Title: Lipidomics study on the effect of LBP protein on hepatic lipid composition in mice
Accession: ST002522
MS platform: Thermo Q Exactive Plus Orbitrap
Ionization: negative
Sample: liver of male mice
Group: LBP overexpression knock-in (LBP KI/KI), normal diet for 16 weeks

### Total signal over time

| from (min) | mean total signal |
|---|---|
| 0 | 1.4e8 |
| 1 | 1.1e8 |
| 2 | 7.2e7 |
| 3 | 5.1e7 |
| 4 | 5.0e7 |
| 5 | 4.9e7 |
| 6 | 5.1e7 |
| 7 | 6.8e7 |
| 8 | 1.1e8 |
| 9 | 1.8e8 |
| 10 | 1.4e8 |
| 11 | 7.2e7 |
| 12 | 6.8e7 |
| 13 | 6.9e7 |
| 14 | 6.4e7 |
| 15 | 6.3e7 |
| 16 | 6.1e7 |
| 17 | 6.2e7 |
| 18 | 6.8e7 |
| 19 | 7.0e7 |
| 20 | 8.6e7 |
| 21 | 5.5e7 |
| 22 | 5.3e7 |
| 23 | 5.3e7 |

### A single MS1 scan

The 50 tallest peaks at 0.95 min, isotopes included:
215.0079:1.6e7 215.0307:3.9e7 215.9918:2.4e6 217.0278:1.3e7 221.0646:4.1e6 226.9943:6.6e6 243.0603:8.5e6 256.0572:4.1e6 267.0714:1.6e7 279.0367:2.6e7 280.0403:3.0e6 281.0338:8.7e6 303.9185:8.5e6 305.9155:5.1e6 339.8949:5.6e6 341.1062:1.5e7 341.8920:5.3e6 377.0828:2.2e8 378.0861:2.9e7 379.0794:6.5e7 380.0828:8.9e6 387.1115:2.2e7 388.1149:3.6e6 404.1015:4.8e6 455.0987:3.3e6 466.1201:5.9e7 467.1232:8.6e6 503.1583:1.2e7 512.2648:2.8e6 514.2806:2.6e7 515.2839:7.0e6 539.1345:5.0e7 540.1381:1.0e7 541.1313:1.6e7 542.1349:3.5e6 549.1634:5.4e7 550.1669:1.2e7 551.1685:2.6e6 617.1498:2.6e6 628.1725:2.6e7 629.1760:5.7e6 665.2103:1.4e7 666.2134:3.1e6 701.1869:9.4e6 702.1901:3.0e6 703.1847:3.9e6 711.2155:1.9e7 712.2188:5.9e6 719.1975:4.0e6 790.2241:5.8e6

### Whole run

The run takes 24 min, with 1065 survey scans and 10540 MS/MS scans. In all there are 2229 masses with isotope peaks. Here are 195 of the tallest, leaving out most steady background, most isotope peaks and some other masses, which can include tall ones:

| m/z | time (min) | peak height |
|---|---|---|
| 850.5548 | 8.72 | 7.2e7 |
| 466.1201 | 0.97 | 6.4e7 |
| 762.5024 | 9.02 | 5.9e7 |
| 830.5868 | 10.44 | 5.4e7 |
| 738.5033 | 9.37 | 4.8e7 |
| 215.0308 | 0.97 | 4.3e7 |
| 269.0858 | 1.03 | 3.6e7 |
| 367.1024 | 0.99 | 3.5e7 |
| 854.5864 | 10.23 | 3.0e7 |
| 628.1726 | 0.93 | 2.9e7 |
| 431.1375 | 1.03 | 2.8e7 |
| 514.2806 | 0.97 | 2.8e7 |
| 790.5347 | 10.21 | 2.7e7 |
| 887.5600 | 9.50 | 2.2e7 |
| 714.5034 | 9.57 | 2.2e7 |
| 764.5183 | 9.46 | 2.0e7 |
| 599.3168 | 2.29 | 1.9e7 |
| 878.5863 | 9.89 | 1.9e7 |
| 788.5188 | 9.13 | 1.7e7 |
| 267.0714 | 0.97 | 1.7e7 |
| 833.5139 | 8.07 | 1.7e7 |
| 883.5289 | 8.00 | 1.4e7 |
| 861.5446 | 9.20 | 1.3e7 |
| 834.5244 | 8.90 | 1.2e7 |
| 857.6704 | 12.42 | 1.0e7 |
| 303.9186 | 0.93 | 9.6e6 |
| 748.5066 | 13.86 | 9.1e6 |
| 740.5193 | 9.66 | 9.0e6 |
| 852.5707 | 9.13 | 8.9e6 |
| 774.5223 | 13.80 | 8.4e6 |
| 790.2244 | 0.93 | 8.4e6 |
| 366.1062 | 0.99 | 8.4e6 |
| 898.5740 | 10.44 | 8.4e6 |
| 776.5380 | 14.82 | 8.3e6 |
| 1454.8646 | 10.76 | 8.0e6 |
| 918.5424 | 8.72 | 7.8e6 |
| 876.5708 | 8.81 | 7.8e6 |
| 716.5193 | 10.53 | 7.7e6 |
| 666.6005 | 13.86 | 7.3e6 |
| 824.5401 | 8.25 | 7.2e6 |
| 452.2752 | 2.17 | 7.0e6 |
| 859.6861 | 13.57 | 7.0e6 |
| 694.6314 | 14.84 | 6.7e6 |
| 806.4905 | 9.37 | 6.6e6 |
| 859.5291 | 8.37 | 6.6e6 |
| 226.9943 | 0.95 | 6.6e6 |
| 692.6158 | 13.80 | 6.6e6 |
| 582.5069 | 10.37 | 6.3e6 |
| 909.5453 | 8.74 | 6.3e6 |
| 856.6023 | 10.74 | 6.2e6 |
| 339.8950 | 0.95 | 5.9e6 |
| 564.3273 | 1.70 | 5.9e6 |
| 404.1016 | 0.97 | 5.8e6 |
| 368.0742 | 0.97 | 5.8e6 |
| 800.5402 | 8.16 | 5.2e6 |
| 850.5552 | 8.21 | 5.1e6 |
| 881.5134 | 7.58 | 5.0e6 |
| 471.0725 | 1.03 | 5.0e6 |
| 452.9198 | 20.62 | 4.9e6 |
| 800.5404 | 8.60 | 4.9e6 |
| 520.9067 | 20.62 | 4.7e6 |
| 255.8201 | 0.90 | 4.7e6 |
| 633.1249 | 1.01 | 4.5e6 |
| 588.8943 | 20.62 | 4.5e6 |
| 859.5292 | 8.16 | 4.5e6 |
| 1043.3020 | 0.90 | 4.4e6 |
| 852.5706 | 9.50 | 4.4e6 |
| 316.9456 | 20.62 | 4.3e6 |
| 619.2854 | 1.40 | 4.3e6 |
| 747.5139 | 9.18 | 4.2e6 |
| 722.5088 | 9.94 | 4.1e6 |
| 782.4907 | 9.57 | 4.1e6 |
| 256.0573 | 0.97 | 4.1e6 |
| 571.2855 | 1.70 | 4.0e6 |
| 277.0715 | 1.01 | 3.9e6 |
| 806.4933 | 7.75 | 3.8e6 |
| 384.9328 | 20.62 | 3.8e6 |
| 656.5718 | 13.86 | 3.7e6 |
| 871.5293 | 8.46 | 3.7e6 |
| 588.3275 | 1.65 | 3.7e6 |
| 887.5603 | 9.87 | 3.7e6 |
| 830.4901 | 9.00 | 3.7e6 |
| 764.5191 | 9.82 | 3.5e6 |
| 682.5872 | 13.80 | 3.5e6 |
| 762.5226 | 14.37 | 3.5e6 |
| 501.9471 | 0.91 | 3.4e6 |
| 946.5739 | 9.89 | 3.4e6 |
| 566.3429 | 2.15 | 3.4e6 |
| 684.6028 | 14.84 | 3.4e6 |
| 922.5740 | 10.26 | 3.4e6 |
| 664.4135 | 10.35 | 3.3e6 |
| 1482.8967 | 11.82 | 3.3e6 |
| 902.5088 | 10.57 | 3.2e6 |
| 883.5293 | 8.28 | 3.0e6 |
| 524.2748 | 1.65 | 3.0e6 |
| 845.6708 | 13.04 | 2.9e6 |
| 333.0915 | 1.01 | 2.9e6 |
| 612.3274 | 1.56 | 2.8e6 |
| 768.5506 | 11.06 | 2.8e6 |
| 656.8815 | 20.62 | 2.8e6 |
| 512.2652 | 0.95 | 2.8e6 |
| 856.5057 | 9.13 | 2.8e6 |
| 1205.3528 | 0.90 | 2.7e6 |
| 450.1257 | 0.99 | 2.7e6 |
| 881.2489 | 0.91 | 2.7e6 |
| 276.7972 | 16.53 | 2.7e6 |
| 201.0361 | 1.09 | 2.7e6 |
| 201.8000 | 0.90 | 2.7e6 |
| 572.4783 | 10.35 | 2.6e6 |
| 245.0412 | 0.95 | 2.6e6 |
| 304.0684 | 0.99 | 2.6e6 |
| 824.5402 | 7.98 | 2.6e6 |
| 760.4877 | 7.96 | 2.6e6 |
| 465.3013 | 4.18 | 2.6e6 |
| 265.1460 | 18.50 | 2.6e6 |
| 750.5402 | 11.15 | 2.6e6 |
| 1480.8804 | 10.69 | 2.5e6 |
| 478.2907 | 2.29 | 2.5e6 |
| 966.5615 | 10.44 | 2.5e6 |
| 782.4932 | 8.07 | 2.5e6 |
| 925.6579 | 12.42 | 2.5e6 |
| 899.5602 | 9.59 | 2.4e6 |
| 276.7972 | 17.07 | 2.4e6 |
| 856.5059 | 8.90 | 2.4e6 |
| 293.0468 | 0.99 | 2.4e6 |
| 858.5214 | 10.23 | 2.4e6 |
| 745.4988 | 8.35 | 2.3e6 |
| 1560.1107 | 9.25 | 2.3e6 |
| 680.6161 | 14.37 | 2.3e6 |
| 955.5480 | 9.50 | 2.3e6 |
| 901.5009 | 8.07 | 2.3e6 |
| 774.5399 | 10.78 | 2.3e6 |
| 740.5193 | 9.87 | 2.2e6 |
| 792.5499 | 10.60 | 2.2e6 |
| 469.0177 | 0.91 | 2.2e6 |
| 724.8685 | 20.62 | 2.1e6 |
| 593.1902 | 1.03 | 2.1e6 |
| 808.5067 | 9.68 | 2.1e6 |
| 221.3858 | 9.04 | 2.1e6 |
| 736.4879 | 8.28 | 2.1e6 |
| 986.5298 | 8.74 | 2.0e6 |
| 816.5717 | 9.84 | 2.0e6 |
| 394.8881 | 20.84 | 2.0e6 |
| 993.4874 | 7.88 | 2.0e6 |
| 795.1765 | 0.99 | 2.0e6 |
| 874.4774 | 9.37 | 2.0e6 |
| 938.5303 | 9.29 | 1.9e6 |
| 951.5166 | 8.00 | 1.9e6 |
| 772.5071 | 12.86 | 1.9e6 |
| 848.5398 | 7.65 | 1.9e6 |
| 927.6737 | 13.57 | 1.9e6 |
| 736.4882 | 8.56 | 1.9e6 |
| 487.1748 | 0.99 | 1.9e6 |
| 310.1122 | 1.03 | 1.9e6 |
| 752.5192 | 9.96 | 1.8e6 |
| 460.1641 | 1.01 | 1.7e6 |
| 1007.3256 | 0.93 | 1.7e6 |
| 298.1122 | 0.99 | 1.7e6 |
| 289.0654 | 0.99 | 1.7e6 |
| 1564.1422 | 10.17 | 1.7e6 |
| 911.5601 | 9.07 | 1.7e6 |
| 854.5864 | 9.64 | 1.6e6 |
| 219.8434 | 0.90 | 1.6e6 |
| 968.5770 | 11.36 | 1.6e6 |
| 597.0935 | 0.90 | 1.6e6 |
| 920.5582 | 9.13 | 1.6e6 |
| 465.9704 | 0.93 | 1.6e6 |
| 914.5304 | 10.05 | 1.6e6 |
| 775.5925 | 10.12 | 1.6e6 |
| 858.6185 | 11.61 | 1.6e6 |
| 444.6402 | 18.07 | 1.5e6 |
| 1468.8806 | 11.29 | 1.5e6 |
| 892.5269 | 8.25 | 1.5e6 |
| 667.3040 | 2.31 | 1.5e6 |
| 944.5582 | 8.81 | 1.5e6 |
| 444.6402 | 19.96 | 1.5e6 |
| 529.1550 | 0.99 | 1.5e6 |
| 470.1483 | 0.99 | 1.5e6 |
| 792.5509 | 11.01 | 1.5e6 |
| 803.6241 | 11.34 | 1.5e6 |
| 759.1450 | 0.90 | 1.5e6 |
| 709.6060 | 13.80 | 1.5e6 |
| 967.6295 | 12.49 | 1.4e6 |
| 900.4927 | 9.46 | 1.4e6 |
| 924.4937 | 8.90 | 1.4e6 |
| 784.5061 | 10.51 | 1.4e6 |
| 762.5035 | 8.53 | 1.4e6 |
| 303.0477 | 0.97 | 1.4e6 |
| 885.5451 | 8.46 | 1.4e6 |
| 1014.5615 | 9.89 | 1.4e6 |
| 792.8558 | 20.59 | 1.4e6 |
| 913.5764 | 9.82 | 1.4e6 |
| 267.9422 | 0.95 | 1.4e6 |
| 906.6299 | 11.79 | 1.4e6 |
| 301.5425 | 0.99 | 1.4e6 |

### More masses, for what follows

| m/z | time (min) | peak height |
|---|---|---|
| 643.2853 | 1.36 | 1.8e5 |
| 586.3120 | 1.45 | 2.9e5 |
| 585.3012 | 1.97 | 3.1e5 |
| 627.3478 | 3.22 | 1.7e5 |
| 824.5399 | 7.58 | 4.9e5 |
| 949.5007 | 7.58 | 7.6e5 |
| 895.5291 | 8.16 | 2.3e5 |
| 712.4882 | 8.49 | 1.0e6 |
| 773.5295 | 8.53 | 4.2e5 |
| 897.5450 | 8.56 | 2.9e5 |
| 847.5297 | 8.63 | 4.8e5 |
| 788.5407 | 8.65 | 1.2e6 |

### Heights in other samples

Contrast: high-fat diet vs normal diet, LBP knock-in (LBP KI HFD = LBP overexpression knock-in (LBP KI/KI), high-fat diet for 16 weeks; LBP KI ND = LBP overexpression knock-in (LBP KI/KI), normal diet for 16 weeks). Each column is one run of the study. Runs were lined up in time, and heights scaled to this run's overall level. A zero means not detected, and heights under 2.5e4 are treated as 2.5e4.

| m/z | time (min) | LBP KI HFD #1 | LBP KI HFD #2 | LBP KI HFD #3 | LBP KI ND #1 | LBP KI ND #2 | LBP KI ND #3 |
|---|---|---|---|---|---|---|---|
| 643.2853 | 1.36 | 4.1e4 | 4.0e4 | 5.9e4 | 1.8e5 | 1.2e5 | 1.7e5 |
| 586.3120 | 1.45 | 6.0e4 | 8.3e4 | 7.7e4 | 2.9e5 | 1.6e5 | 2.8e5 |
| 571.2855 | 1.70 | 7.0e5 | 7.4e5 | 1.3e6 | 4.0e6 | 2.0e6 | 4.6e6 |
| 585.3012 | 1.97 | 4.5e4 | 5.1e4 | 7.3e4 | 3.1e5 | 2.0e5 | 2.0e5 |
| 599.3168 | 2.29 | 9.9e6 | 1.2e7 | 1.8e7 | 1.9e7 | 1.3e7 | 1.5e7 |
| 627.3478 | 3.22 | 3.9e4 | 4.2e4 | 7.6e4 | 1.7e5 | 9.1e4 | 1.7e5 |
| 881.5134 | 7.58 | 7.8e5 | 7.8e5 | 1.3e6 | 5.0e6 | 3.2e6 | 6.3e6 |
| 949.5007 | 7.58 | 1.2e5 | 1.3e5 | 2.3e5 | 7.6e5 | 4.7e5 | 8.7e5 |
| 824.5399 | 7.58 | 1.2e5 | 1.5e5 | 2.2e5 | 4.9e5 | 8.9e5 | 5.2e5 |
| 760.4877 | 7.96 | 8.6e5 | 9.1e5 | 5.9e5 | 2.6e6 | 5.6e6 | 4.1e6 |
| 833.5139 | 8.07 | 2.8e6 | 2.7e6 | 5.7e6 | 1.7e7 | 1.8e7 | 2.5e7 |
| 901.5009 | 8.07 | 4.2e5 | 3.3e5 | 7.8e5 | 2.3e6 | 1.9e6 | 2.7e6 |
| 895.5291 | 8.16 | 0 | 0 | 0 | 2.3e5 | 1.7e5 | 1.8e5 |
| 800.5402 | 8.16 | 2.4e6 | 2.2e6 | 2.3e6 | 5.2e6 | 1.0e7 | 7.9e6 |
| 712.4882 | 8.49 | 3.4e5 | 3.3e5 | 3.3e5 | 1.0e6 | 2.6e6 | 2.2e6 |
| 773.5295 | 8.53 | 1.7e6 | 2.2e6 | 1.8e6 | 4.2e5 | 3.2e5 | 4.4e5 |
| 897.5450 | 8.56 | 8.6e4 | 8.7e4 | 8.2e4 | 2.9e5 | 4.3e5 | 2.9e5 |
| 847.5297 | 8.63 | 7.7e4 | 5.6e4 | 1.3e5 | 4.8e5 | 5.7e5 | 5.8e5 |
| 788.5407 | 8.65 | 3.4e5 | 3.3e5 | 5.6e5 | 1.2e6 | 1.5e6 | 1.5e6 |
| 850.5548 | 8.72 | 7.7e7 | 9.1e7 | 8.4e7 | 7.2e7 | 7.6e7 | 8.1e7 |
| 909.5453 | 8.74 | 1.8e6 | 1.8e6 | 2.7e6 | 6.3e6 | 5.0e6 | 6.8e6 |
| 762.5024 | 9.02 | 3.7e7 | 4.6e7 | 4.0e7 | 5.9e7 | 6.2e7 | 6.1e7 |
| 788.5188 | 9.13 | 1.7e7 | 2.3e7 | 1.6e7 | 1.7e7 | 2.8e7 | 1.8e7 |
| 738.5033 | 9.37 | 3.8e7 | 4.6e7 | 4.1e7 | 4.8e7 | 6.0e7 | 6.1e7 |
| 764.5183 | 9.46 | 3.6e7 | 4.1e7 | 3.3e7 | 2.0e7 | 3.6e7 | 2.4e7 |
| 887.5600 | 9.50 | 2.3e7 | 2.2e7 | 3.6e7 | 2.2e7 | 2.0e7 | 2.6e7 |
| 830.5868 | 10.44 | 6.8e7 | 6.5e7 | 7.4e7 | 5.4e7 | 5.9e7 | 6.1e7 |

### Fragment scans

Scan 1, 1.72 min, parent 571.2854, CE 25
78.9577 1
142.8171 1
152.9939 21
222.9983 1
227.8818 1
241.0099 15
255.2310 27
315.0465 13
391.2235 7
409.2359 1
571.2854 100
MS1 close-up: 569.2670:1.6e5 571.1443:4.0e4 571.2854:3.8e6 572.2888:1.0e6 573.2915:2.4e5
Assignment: Level 3: LPI 16:0 | C25H49O12P | [M-H]-.
Fragment ions:
  152.9939 = C3H6O5P-
  241.0099 = C6H10O8P-
  255.2310 = C16H31O2-
  315.0465 = C9H16O10P-
  391.2235 = C19H36O6P-
  571.2854 = precursor

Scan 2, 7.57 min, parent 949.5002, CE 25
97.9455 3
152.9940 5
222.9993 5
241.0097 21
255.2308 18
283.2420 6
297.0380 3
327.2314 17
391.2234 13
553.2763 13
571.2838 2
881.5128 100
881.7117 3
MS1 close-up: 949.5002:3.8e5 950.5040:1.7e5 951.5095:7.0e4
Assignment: Probably PI 38:6, C47H79O13P, as [M-H+HCOONa]-. This ion alone may not settle the call. Estimated probability 0.76.
Fragment ions:
  255.2308 = C16H31O2-
  553.2763 = C32H41O8-
  881.5128 = C47H78O13P- (CHNaO2 lost)

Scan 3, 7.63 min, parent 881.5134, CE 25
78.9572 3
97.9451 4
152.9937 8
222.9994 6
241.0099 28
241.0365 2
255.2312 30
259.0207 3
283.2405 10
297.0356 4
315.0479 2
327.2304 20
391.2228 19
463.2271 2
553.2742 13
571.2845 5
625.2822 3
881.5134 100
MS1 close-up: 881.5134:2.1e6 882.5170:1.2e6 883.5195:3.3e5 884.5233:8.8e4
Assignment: Appears at about the same time as scan 2, and together they fit one molecule, C47H79O13P, as [M-H+HCOONa]- there and [M-H]- here. Lipid: PI 16:0_22:6 (C47H79O13P, [M-H]-).
Fragment ions:
  152.9937 = C3H6O5P-
  222.9994 = C6H8O7P-
  241.0099 = C6H10O8P-
  255.2312 = C16H31O2-
  259.0207 = C6H12O9P-
  283.2405 = C21H31-
  297.0356 = C9H14O9P-
  315.0479 = C16H11O7-
  327.2304 = C22H31O2-
  391.2228 = C19H36O6P-
  463.2271 = C18H40O11P-
  553.2742 = C25H46O11P-
  571.2845 = C25H48O12P-
  881.5134 = precursor

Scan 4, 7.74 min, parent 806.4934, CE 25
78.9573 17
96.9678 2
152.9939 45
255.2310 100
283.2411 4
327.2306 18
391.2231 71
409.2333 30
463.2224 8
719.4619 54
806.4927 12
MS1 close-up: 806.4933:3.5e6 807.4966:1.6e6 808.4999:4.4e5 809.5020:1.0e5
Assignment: Lipid: PS 16:0_22:6 (C44H74NO10P, [M-H]-).
Fragment ions:
  152.9939 = C3H6O5P-
  255.2310 = C16H31O2-
  283.2411 = C21H31-
  327.2306 = C22H31O2-
  391.2231 = C19H36O6P-
  409.2333 = C19H38O7P-
  463.2224 = C25H36O6P-
  806.4927 = precursor

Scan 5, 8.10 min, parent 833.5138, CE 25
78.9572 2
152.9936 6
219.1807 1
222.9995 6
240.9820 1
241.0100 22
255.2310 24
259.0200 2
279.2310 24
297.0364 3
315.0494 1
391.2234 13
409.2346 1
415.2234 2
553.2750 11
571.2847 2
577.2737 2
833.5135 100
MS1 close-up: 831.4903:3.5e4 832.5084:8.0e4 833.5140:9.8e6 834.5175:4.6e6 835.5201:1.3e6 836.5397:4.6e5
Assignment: PI 16:0_18:2, C43H79O13P, [M-H]-; phosphatidylinositol by its class-specific fragments.
Fragment ions:
  152.9936 = C3H6O5P-
  222.9995 = C6H8O7P-
  241.0100 = C6H10O8P-
  255.2310 = C16H31O2-
  259.0200 = C6H12O9P-
  279.2310 = C18H31O2-
  297.0364 = C9H14O9P-
  391.2234 = C19H36O6P-
  409.2346 = C26H33O4-
  553.2750 = C25H46O11P-
  571.2847 = C25H48O12P-
  577.2737 = C27H46O11P-
  833.5135 = precursor

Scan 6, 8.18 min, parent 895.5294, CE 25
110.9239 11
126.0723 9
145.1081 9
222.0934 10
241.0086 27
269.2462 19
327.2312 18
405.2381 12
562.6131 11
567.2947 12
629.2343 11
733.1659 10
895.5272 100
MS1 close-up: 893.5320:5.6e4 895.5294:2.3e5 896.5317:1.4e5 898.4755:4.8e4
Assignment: PI 17:0_22:6, C48H81O13P, [M-H]-; phosphatidylinositol by its class-specific fragments. Double-bond positions are not determined.
Fragment ions:
  269.2462 = C17H33O2-
  327.2312 = C22H31O2-
  405.2381 = C20H38O6P-
  895.5272 = precursor

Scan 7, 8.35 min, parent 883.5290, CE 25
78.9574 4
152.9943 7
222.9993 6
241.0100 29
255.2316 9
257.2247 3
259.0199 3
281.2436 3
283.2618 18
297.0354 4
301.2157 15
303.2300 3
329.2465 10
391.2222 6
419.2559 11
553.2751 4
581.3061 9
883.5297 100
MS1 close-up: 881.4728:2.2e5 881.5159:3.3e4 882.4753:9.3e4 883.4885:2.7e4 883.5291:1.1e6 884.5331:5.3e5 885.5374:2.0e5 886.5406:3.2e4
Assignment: Fragments are those of a phosphatidylinositol. Mass fits PI 38:5, C47H81O13P, as [M-H]-. Sum composition; the individual chains are not resolved.
Fragment ions:
  152.9943 = C3H6O5P-
  222.9993 = C6H8O7P-
  241.0100 = C6H10O8P-
  255.2316 = C16H31O2-
  257.2247 = C19H29-
  259.0199 = C6H12O9P-
  283.2618 = C18H35O2-
  297.0354 = C9H14O9P-
  301.2157 = C20H29O2-
  303.2300 = C20H31O2-
  329.2465 = C22H33O2-
  391.2222 = C19H36O6P-
  419.2559 = C28H35O3-
  553.2751 = C25H46O11P-
  581.3061 = C27H50O11P-
  883.5297 = precursor

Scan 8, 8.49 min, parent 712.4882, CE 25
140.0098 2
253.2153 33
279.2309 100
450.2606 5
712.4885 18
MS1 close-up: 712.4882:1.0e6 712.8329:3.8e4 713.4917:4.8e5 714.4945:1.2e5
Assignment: PE 16:1_18:2, C39H72NO8P, [M-H]-; phosphatidylethanolamine by its class-specific fragments. Double-bond positions are not determined.
Fragment ions:
  253.2153 = C16H29O2-
  279.2309 = C18H31O2-
  712.4885 = precursor

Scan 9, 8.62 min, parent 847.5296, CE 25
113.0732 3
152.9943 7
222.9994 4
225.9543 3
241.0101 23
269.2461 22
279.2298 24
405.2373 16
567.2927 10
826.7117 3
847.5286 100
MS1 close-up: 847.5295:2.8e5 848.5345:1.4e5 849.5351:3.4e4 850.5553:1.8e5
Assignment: [M-H]- of PI 17:0_18:2, C44H81O13P (rule-based lipid annotation).
Fragment ions:
  152.9943 = C3H6O5P-
  222.9994 = C6H8O7P-
  241.0101 = C6H10O8P-
  269.2461 = C17H33O2-
  279.2298 = C18H31O2-
  405.2373 = C20H38O6P-
  847.5286 = precursor

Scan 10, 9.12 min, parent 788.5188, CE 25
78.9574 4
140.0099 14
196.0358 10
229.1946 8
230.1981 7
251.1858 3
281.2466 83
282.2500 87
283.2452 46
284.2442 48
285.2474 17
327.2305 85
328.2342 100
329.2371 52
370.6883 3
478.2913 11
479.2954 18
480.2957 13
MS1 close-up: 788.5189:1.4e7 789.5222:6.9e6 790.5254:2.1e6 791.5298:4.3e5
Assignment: phosphatidylethanolamine; PE 18:1_22:6; C45H76NO8P; [M-H]-.
Fragment ions:
  140.0099 = C2H7NO4P-
  196.0358 = C5H11NO5P-
  229.1946 = C17H25-
  281.2466 = C18H33O2-
  327.2305 = C22H31O2-
  480.2957 = C27H45O5P-•

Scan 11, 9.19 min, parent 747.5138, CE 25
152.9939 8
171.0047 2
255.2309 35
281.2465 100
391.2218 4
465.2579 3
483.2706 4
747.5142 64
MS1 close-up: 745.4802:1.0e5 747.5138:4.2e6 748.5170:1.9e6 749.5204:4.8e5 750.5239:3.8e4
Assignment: PG 16:0_18:1, C40H77O10P, [M-H]-; phosphatidylglycerol (or its isomer BMP) by its class-specific fragments.
Fragment ions:
  152.9939 = C3H6O5P-
  255.2309 = C16H31O2-
  281.2465 = C18H33O2-
  747.5142 = precursor

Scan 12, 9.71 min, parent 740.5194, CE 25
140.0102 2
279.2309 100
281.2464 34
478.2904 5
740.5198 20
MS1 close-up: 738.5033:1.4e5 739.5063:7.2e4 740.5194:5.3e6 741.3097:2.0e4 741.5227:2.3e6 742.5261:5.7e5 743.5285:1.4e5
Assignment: The fragments point to phosphatidylethanolamine: PE 18:1_18:2, C41H76NO8P, [M-H]-.
Fragment ions:
  279.2309 = C18H31O2-
  281.2464 = C18H33O2-
  478.2904 = C23H45NO7P-
  740.5198 = precursor

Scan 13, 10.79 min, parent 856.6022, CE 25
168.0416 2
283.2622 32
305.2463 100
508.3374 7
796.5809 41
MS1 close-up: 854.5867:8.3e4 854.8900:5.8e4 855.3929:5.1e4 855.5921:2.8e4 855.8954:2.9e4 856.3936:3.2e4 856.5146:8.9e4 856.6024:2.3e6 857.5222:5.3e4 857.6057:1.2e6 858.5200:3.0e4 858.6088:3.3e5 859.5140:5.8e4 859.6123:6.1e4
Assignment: PC 18:0_20:3, C46H86NO8P, [M+HCOO]-; phosphatidylcholine by its class-specific fragments. Double-bond positions are not determined.
Fragment ions:
  283.2622 = C18H35O2-
  305.2463 = C20H33O2-
  508.3374 = C25H51NO7P-
  796.5809 = C45H83NO8P- (C2H4O2 lost)

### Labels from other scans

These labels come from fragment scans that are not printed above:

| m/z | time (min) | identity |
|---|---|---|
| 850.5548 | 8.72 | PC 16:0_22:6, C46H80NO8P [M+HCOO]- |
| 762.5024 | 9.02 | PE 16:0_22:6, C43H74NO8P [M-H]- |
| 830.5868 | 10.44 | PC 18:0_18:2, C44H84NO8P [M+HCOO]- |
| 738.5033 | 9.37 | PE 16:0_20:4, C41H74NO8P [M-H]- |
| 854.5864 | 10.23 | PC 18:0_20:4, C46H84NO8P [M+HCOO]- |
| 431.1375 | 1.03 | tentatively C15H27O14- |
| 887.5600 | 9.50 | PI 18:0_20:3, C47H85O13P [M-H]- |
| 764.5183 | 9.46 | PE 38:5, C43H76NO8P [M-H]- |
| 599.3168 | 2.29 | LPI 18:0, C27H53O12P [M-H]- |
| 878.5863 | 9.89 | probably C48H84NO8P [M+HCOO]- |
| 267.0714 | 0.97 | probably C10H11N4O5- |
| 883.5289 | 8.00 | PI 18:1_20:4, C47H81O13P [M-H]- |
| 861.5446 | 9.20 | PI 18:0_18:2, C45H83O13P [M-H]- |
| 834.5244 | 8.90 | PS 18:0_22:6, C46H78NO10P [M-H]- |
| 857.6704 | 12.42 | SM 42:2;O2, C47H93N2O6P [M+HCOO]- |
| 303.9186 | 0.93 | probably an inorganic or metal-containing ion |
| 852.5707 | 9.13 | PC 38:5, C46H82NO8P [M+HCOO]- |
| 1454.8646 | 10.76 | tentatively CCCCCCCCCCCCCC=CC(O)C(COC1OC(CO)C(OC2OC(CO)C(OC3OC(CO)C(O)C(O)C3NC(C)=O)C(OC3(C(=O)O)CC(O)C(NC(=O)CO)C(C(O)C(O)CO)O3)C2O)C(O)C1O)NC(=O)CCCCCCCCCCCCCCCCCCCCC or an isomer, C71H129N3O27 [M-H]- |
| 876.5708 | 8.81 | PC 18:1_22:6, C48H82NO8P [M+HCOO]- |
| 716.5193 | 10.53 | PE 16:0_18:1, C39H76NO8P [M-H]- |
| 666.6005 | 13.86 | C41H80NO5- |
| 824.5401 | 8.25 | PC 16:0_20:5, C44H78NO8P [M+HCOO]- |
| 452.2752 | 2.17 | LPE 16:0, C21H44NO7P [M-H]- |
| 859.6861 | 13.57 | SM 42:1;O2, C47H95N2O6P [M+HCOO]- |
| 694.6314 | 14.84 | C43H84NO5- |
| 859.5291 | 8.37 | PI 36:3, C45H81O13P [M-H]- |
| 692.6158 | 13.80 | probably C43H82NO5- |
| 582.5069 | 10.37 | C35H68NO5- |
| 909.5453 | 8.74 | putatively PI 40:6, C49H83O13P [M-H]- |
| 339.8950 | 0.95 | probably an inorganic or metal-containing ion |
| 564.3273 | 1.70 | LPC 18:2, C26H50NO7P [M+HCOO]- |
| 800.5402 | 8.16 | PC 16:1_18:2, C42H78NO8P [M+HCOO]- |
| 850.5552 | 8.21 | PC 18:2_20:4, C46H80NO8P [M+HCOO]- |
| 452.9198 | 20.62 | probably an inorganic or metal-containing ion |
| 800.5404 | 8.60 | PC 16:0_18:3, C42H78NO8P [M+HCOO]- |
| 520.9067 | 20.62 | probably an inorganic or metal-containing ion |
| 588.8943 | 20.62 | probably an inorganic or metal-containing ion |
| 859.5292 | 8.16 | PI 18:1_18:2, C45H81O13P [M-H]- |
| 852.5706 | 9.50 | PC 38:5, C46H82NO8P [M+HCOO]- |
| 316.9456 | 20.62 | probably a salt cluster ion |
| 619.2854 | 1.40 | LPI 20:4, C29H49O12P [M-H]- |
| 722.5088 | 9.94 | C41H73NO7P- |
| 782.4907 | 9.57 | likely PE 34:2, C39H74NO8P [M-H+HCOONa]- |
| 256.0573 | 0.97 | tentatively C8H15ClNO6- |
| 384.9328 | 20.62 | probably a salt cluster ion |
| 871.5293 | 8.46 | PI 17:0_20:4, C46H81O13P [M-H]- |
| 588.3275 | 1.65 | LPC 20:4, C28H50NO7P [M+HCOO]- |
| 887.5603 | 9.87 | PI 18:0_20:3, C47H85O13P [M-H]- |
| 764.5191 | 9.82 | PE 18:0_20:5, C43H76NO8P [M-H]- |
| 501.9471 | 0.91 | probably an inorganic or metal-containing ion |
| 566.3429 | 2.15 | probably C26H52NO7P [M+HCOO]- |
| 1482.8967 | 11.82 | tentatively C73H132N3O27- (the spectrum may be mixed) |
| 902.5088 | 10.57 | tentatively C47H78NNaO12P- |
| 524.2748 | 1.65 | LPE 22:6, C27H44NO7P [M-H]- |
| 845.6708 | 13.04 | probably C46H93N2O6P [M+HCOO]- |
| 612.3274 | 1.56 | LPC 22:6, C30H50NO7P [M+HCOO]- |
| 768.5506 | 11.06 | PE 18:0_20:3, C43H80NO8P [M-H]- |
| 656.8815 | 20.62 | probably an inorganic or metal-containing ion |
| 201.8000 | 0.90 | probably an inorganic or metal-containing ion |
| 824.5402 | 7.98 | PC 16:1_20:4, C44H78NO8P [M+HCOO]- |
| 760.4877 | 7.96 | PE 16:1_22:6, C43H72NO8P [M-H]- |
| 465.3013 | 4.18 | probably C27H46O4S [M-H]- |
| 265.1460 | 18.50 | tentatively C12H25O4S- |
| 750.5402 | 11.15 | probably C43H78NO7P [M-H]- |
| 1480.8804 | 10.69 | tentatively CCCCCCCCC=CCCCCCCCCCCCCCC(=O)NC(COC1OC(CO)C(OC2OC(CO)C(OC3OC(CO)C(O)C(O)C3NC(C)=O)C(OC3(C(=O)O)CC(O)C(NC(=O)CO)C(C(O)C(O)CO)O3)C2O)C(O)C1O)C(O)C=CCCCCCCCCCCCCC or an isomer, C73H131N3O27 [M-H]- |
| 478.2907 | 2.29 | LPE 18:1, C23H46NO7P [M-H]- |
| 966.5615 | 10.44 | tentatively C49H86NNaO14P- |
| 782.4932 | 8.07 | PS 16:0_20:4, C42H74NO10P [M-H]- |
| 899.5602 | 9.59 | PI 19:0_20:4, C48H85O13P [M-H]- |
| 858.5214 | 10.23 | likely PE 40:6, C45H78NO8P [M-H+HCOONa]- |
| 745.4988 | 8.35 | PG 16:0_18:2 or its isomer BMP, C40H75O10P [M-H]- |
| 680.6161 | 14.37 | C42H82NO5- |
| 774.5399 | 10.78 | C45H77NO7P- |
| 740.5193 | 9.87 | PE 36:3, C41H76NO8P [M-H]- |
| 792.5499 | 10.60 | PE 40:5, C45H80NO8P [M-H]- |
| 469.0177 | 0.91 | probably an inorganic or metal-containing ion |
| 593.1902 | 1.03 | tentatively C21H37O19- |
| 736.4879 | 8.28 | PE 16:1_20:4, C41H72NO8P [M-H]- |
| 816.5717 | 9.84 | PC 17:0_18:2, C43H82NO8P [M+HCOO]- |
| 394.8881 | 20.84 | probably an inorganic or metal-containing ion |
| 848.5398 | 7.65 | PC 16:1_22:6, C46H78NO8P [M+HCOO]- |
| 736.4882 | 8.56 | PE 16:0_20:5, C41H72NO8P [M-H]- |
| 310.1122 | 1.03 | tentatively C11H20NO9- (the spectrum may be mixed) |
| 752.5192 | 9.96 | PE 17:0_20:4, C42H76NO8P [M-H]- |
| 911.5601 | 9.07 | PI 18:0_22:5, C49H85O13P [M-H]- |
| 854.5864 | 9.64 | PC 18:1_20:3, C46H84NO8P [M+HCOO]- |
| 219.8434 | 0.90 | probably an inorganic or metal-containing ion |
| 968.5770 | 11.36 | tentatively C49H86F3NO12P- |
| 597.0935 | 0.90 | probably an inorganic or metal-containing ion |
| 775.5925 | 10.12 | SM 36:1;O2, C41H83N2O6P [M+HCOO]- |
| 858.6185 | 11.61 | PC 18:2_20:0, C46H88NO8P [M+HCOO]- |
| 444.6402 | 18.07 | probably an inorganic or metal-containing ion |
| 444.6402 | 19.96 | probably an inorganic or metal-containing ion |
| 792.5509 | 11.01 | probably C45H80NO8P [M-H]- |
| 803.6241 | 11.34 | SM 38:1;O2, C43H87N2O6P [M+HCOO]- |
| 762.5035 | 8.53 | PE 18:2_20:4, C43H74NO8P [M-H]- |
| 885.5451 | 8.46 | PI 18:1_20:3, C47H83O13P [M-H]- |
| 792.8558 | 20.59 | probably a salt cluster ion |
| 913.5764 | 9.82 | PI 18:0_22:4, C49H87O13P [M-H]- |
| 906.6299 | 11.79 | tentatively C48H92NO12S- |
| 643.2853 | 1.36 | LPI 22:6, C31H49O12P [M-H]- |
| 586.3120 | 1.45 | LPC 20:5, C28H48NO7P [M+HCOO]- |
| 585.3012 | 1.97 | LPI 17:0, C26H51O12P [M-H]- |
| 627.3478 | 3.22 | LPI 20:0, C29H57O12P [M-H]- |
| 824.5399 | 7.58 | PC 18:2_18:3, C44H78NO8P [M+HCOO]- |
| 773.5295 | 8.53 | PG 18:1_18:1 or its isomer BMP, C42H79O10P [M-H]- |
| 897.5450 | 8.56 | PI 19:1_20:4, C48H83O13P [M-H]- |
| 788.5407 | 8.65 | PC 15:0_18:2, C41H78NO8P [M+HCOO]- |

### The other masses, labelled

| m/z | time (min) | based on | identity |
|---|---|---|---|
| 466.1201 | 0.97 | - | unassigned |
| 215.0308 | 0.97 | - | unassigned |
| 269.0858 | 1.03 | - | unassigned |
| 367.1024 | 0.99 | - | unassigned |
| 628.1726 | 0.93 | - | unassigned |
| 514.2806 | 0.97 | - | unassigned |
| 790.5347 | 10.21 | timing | probably [M-H]- of the molecule that gives 858.5214 (likely PE 40:6) |
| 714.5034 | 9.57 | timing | probably [M-H]- of the molecule that gives 782.4907 (likely PE 34:2) |
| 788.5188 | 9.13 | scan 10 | PE 18:1_22:6, C45H76NO8P [M-H]- |
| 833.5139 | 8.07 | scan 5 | PI 16:0_18:2, C43H79O13P [M-H]- |
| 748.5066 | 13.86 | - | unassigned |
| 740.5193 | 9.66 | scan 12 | PE 18:1_18:2, C41H76NO8P [M-H]- |
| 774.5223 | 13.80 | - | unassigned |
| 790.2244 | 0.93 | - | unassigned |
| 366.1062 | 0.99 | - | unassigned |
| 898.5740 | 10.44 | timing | probably [M+HCOO+HCOONa]- of the molecule that gives 830.5868 (PC 18:0_18:2) |
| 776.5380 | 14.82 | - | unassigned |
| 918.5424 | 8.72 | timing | probably [M+HCOO+HCOONa]- of the molecule that gives 850.5548 (PC 16:0_22:6) |
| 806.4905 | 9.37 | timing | probably [M-H+HCOONa]- of the molecule that gives 738.5033 (PE 16:0_20:4) |
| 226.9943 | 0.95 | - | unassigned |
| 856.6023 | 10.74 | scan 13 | PC 18:0_20:3, C46H86NO8P [M+HCOO]- |
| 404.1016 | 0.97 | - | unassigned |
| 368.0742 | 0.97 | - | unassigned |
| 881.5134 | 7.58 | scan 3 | PI 16:0_22:6, C47H79O13P [M-H]- |
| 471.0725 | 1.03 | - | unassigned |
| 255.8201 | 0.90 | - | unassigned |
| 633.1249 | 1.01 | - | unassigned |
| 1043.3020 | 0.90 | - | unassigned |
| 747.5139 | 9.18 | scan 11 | PG 16:0_18:1 or its isomer BMP, C40H77O10P [M-H]- |
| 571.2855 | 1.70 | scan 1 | LPI 16:0, C25H49O12P [M-H]- |
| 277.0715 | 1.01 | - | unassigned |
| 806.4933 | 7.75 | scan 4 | PS 16:0_22:6, C44H74NO10P [M-H]- |
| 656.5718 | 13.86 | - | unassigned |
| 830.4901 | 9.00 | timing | probably [M-H+HCOONa]- of the molecule that gives 762.5024 (PE 16:0_22:6) |
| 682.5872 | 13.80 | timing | probably [M+Cl]- of the molecule that gives 692.6158 (C42H81NO3) |
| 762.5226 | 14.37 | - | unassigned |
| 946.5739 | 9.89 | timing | probably [M+HCOO+HCOONa]- of the molecule that gives 878.5863 (C48H84NO8P) |
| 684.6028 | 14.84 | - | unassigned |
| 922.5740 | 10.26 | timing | probably [M+HCOO+HCOONa]- of the molecule that gives 854.5864 (PC 18:0_20:4) |
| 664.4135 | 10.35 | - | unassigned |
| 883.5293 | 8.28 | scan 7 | PI 38:5, C47H81O13P [M-H]- |
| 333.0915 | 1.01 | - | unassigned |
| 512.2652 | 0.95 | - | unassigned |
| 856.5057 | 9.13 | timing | probably [M-H+HCOONa]- of the molecule that gives 788.5188 (PE 18:1_22:6) |
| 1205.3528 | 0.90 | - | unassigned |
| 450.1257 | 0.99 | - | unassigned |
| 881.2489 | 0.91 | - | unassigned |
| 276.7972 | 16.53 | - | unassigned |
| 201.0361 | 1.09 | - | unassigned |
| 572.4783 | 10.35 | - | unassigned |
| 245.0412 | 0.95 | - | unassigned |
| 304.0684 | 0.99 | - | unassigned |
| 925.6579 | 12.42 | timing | probably [M+HCOO+HCOONa]- of the molecule that gives 857.6704 (SM 42:2;O2) |
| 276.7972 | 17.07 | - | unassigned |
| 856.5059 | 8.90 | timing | probably [M+Na-2H]- of the molecule that gives 834.5244 (PS 18:0_22:6) |
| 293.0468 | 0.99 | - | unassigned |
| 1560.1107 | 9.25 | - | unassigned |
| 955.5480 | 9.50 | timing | probably [M-H+HCOONa]- of the molecule that gives 887.5600 (PI 18:0_20:3) |
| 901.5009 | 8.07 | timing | probably [M-H+HCOONa]- of the molecule that gives 833.5139 (PI 16:0_18:2) |
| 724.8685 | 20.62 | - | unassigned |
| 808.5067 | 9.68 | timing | probably [M-H+HCOONa]- of the molecule that gives 740.5193 (PE 18:1_18:2) |
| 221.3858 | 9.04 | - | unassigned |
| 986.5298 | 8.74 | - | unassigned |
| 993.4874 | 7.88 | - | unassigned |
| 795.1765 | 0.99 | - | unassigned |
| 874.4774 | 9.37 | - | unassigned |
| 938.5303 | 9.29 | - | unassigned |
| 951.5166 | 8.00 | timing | probably [M-H+HCOONa]- of the molecule that gives 883.5289 (PI 18:1_20:4) |
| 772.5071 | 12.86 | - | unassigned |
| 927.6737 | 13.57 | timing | probably [M+HCOO+HCOONa]- of the molecule that gives 859.6861 (SM 42:1;O2) |
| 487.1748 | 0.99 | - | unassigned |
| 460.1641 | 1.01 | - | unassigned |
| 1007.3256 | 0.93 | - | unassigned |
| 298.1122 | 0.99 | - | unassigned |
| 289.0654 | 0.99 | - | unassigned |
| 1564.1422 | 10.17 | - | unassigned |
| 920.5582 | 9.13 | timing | probably [M+HCOO+HCOONa]- of the molecule that gives 852.5707 (PC 38:5) |
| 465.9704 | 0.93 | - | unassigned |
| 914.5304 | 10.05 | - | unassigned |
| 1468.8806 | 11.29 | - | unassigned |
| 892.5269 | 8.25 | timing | probably [M+HCOO+HCOONa]- of the molecule that gives 824.5401 (PC 16:0_20:5) |
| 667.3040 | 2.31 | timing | probably [M-H+HCOONa]- of the molecule that gives 599.3168 (LPI 18:0) |
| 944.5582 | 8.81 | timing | probably [M+HCOO+HCOONa]- of the molecule that gives 876.5708 (PC 18:1_22:6) |
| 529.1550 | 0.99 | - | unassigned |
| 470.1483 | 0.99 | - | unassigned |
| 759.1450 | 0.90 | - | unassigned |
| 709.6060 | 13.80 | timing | probably [M+NO3]- of the molecule that gives 692.6158 (C42H81NO3) |
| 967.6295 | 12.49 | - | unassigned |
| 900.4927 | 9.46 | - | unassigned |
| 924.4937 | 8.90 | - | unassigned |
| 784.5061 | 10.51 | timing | probably [M-H+HCOONa]- of the molecule that gives 716.5193 (PE 16:0_18:1) |
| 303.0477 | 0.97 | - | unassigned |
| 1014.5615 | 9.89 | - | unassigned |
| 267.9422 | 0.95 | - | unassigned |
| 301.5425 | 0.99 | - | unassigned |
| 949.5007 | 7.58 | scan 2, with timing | probably [M-H+HCOONa]- of the molecule that gives 881.5134 (PI 16:0_22:6) |
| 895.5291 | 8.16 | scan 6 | PI 17:0_22:6, C48H81O13P [M-H]- |
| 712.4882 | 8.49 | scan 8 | PE 16:1_18:2, C39H72NO8P [M-H]- |
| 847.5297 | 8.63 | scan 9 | PI 17:0_18:2, C44H81O13P [M-H]- |

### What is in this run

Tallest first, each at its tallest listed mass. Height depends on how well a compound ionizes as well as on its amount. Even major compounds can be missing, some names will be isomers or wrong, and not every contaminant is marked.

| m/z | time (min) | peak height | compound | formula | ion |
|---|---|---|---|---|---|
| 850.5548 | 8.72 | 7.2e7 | PC 16:0_22:6 | C46H80NO8P | [M+HCOO]- |
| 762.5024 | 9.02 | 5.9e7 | PE 16:0_22:6 | C43H74NO8P | [M-H]- |
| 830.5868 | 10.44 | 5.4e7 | PC 18:0_18:2 | C44H84NO8P | [M+HCOO]- |
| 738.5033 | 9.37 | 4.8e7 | PE 16:0_20:4 | C41H74NO8P | [M-H]- |
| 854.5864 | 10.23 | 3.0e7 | PC 18:0_20:4 | C46H84NO8P | [M+HCOO]- |
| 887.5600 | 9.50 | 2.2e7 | PI 18:0_20:3 | C47H85O13P | [M-H]- |
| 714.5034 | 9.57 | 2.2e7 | likely PE 34:2 | C39H74NO8P | probably [M-H]- |
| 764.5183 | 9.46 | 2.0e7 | PE 38:5 | C43H76NO8P | [M-H]- |
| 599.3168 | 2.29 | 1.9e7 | LPI 18:0 | C27H53O12P | [M-H]- |
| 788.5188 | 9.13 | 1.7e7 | PE 18:1_22:6 | C45H76NO8P | [M-H]- |
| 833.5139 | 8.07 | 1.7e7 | PI 16:0_18:2 | C43H79O13P | [M-H]- |
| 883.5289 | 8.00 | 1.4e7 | PI 18:1_20:4 | C47H81O13P | [M-H]- |
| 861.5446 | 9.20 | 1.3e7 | PI 18:0_18:2 | C45H83O13P | [M-H]- |
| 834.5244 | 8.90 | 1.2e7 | PS 18:0_22:6 | C46H78NO10P | [M-H]- |
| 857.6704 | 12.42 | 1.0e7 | SM 42:2;O2 | C47H93N2O6P | [M+HCOO]- |
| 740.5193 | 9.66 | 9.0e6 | PE 18:1_18:2 | C41H76NO8P | [M-H]- |
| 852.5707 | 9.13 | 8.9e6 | PC 38:5 | C46H82NO8P | [M+HCOO]- |
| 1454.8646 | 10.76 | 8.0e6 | tentatively CCCCCCCCCCCCCC=CC(O)C(COC1OC(CO)C(OC2OC(CO)C(OC3OC(CO)C(O)C(O)C3NC(C)=O)C(OC3(C(=O)O)CC(O)C(NC(=O)CO)C(C(O)C(O)CO)O3)C2O)C(O)C1O)NC(=O)CCCCCCCCCCCCCCCCCCCCC or an isomer | C71H129N3O27 | [M-H]- |
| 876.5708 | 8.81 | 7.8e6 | PC 18:1_22:6 | C48H82NO8P | [M+HCOO]- |
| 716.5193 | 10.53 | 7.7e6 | PE 16:0_18:1 | C39H76NO8P | [M-H]- |
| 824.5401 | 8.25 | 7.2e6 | PC 16:0_20:5 | C44H78NO8P | [M+HCOO]- |
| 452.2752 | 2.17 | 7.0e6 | LPE 16:0 | C21H44NO7P | [M-H]- |
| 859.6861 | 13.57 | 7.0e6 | SM 42:1;O2 | C47H95N2O6P | [M+HCOO]- |
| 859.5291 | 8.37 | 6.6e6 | PI 36:3 | C45H81O13P | [M-H]- |
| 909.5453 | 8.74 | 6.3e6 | putatively PI 40:6 | C49H83O13P | [M-H]- |
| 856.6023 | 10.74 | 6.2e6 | PC 18:0_20:3 | C46H86NO8P | [M+HCOO]- |
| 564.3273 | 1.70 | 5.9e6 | LPC 18:2 | C26H50NO7P | [M+HCOO]- |
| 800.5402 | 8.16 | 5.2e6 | PC 16:1_18:2 | C42H78NO8P | [M+HCOO]- |
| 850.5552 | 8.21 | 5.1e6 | PC 18:2_20:4 | C46H80NO8P | [M+HCOO]- |
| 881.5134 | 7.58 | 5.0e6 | PI 16:0_22:6 | C47H79O13P | [M-H]- |
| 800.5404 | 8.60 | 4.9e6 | PC 16:0_18:3 | C42H78NO8P | [M+HCOO]- |
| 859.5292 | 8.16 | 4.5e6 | PI 18:1_18:2 | C45H81O13P | [M-H]- |
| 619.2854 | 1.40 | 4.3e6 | LPI 20:4 | C29H49O12P | [M-H]- |
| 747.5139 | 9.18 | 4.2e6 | PG 16:0_18:1 or its isomer BMP | C40H77O10P | [M-H]- |
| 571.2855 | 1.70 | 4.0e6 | LPI 16:0 | C25H49O12P | [M-H]- |
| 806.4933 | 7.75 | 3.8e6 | PS 16:0_22:6 | C44H74NO10P | [M-H]- |
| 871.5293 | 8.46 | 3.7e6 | PI 17:0_20:4 | C46H81O13P | [M-H]- |
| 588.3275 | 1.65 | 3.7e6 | LPC 20:4 | C28H50NO7P | [M+HCOO]- |
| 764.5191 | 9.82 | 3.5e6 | PE 18:0_20:5 | C43H76NO8P | [M-H]- |
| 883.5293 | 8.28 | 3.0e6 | PI 38:5 | C47H81O13P | [M-H]- |
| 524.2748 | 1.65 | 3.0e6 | LPE 22:6 | C27H44NO7P | [M-H]- |
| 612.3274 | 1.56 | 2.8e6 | LPC 22:6 | C30H50NO7P | [M+HCOO]- |
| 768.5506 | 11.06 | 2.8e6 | PE 18:0_20:3 | C43H80NO8P | [M-H]- |

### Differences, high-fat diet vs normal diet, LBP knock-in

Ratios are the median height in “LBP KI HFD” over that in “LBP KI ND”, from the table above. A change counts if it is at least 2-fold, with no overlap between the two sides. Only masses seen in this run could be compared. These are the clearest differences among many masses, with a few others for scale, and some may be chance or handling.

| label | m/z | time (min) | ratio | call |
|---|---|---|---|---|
| PG 18:1_18:1 or its isomer BMP, C42H79O10P [M-H]- | 773.5295 | 8.53 | 4.3 | more in LBP KI HFD |
| PE 38:5, C43H76NO8P [M-H]- | 764.5183 | 9.46 | 1.5 | not clearly different |
| PC 18:0_18:2, C44H84NO8P [M+HCOO]- | 830.5868 | 10.44 | 1.2 | not clearly different |
| PC 16:0_22:6, C46H80NO8P [M+HCOO]- | 850.5548 | 8.72 | 1.1 | not clearly different |
| PI 18:0_20:3, C47H85O13P [M-H]- | 887.5600 | 9.50 | 1 | not clearly different |
| PE 18:1_22:6, C45H76NO8P [M-H]- | 788.5188 | 9.13 | 0.94 | not clearly different |
| LPI 18:0, C27H53O12P [M-H]- | 599.3168 | 2.29 | 0.8 | not clearly different |
| PE 16:0_20:4, C41H74NO8P [M-H]- | 738.5033 | 9.37 | 0.68 | not clearly different |
| PE 16:0_22:6, C43H74NO8P [M-H]- | 762.5024 | 9.02 | 0.66 | not clearly different |
| PI 19:1_20:4, C48H83O13P [M-H]- | 897.5450 | 8.56 | 0.3 | less in LBP KI HFD |
| PC 16:1_18:2, C42H78NO8P [M+HCOO]- | 800.5402 | 8.16 | 0.29 | less in LBP KI HFD |
| PC 18:2_18:3, C44H78NO8P [M+HCOO]- | 824.5399 | 7.58 | 0.29 | less in LBP KI HFD |
| putatively PI 40:6, C49H83O13P [M-H]- | 909.5453 | 8.74 | 0.29 | less in LBP KI HFD |
| LPC 20:5, C28H48NO7P [M+HCOO]- | 586.3120 | 1.45 | 0.28 | less in LBP KI HFD |
| LPI 17:0, C26H51O12P [M-H]- | 585.3012 | 1.97 | 0.26 | less in LBP KI HFD |
| LPI 20:0, C29H57O12P [M-H]- | 627.3478 | 3.22 | 0.247 | less in LBP KI HFD |
| LPI 22:6, C31H49O12P [M-H]- | 643.2853 | 1.36 | 0.24 | less in LBP KI HFD |
| PC 15:0_18:2, C41H78NO8P [M+HCOO]- | 788.5407 | 8.65 | 0.23 | less in LBP KI HFD |
| PE 16:1_22:6, C43H72NO8P [M-H]- | 760.4877 | 7.96 | 0.21 | less in LBP KI HFD |
| LPI 16:0, C25H49O12P [M-H]- | 571.2855 | 1.70 | 0.18 | less in LBP KI HFD |
| probably [M-H+HCOONa]- of the molecule that gives 833.5139 (PI 16:0_18:2) | 901.5009 | 8.07 | 0.18 | less in LBP KI HFD |
| probably [M-H+HCOONa]- of the molecule that gives 881.5134 (PI 16:0_22:6) | 949.5007 | 7.58 | 0.17 | less in LBP KI HFD |
| PI 16:0_22:6, C47H79O13P [M-H]- | 881.5134 | 7.58 | 0.16 | less in LBP KI HFD |
| PI 16:0_18:2, C43H79O13P [M-H]- | 833.5139 | 8.07 | 0.16 | less in LBP KI HFD |
| PE 16:1_18:2, C39H72NO8P [M-H]- | 712.4882 | 8.49 | 0.15 | less in LBP KI HFD |
| PI 17:0_22:6, C48H81O13P [M-H]- | 895.5291 | 8.16 | under 0.14 | less in LBP KI HFD, where it was not detected |
| PI 17:0_18:2, C44H81O13P [M-H]- | 847.5297 | 8.63 | 0.14 | less in LBP KI HFD |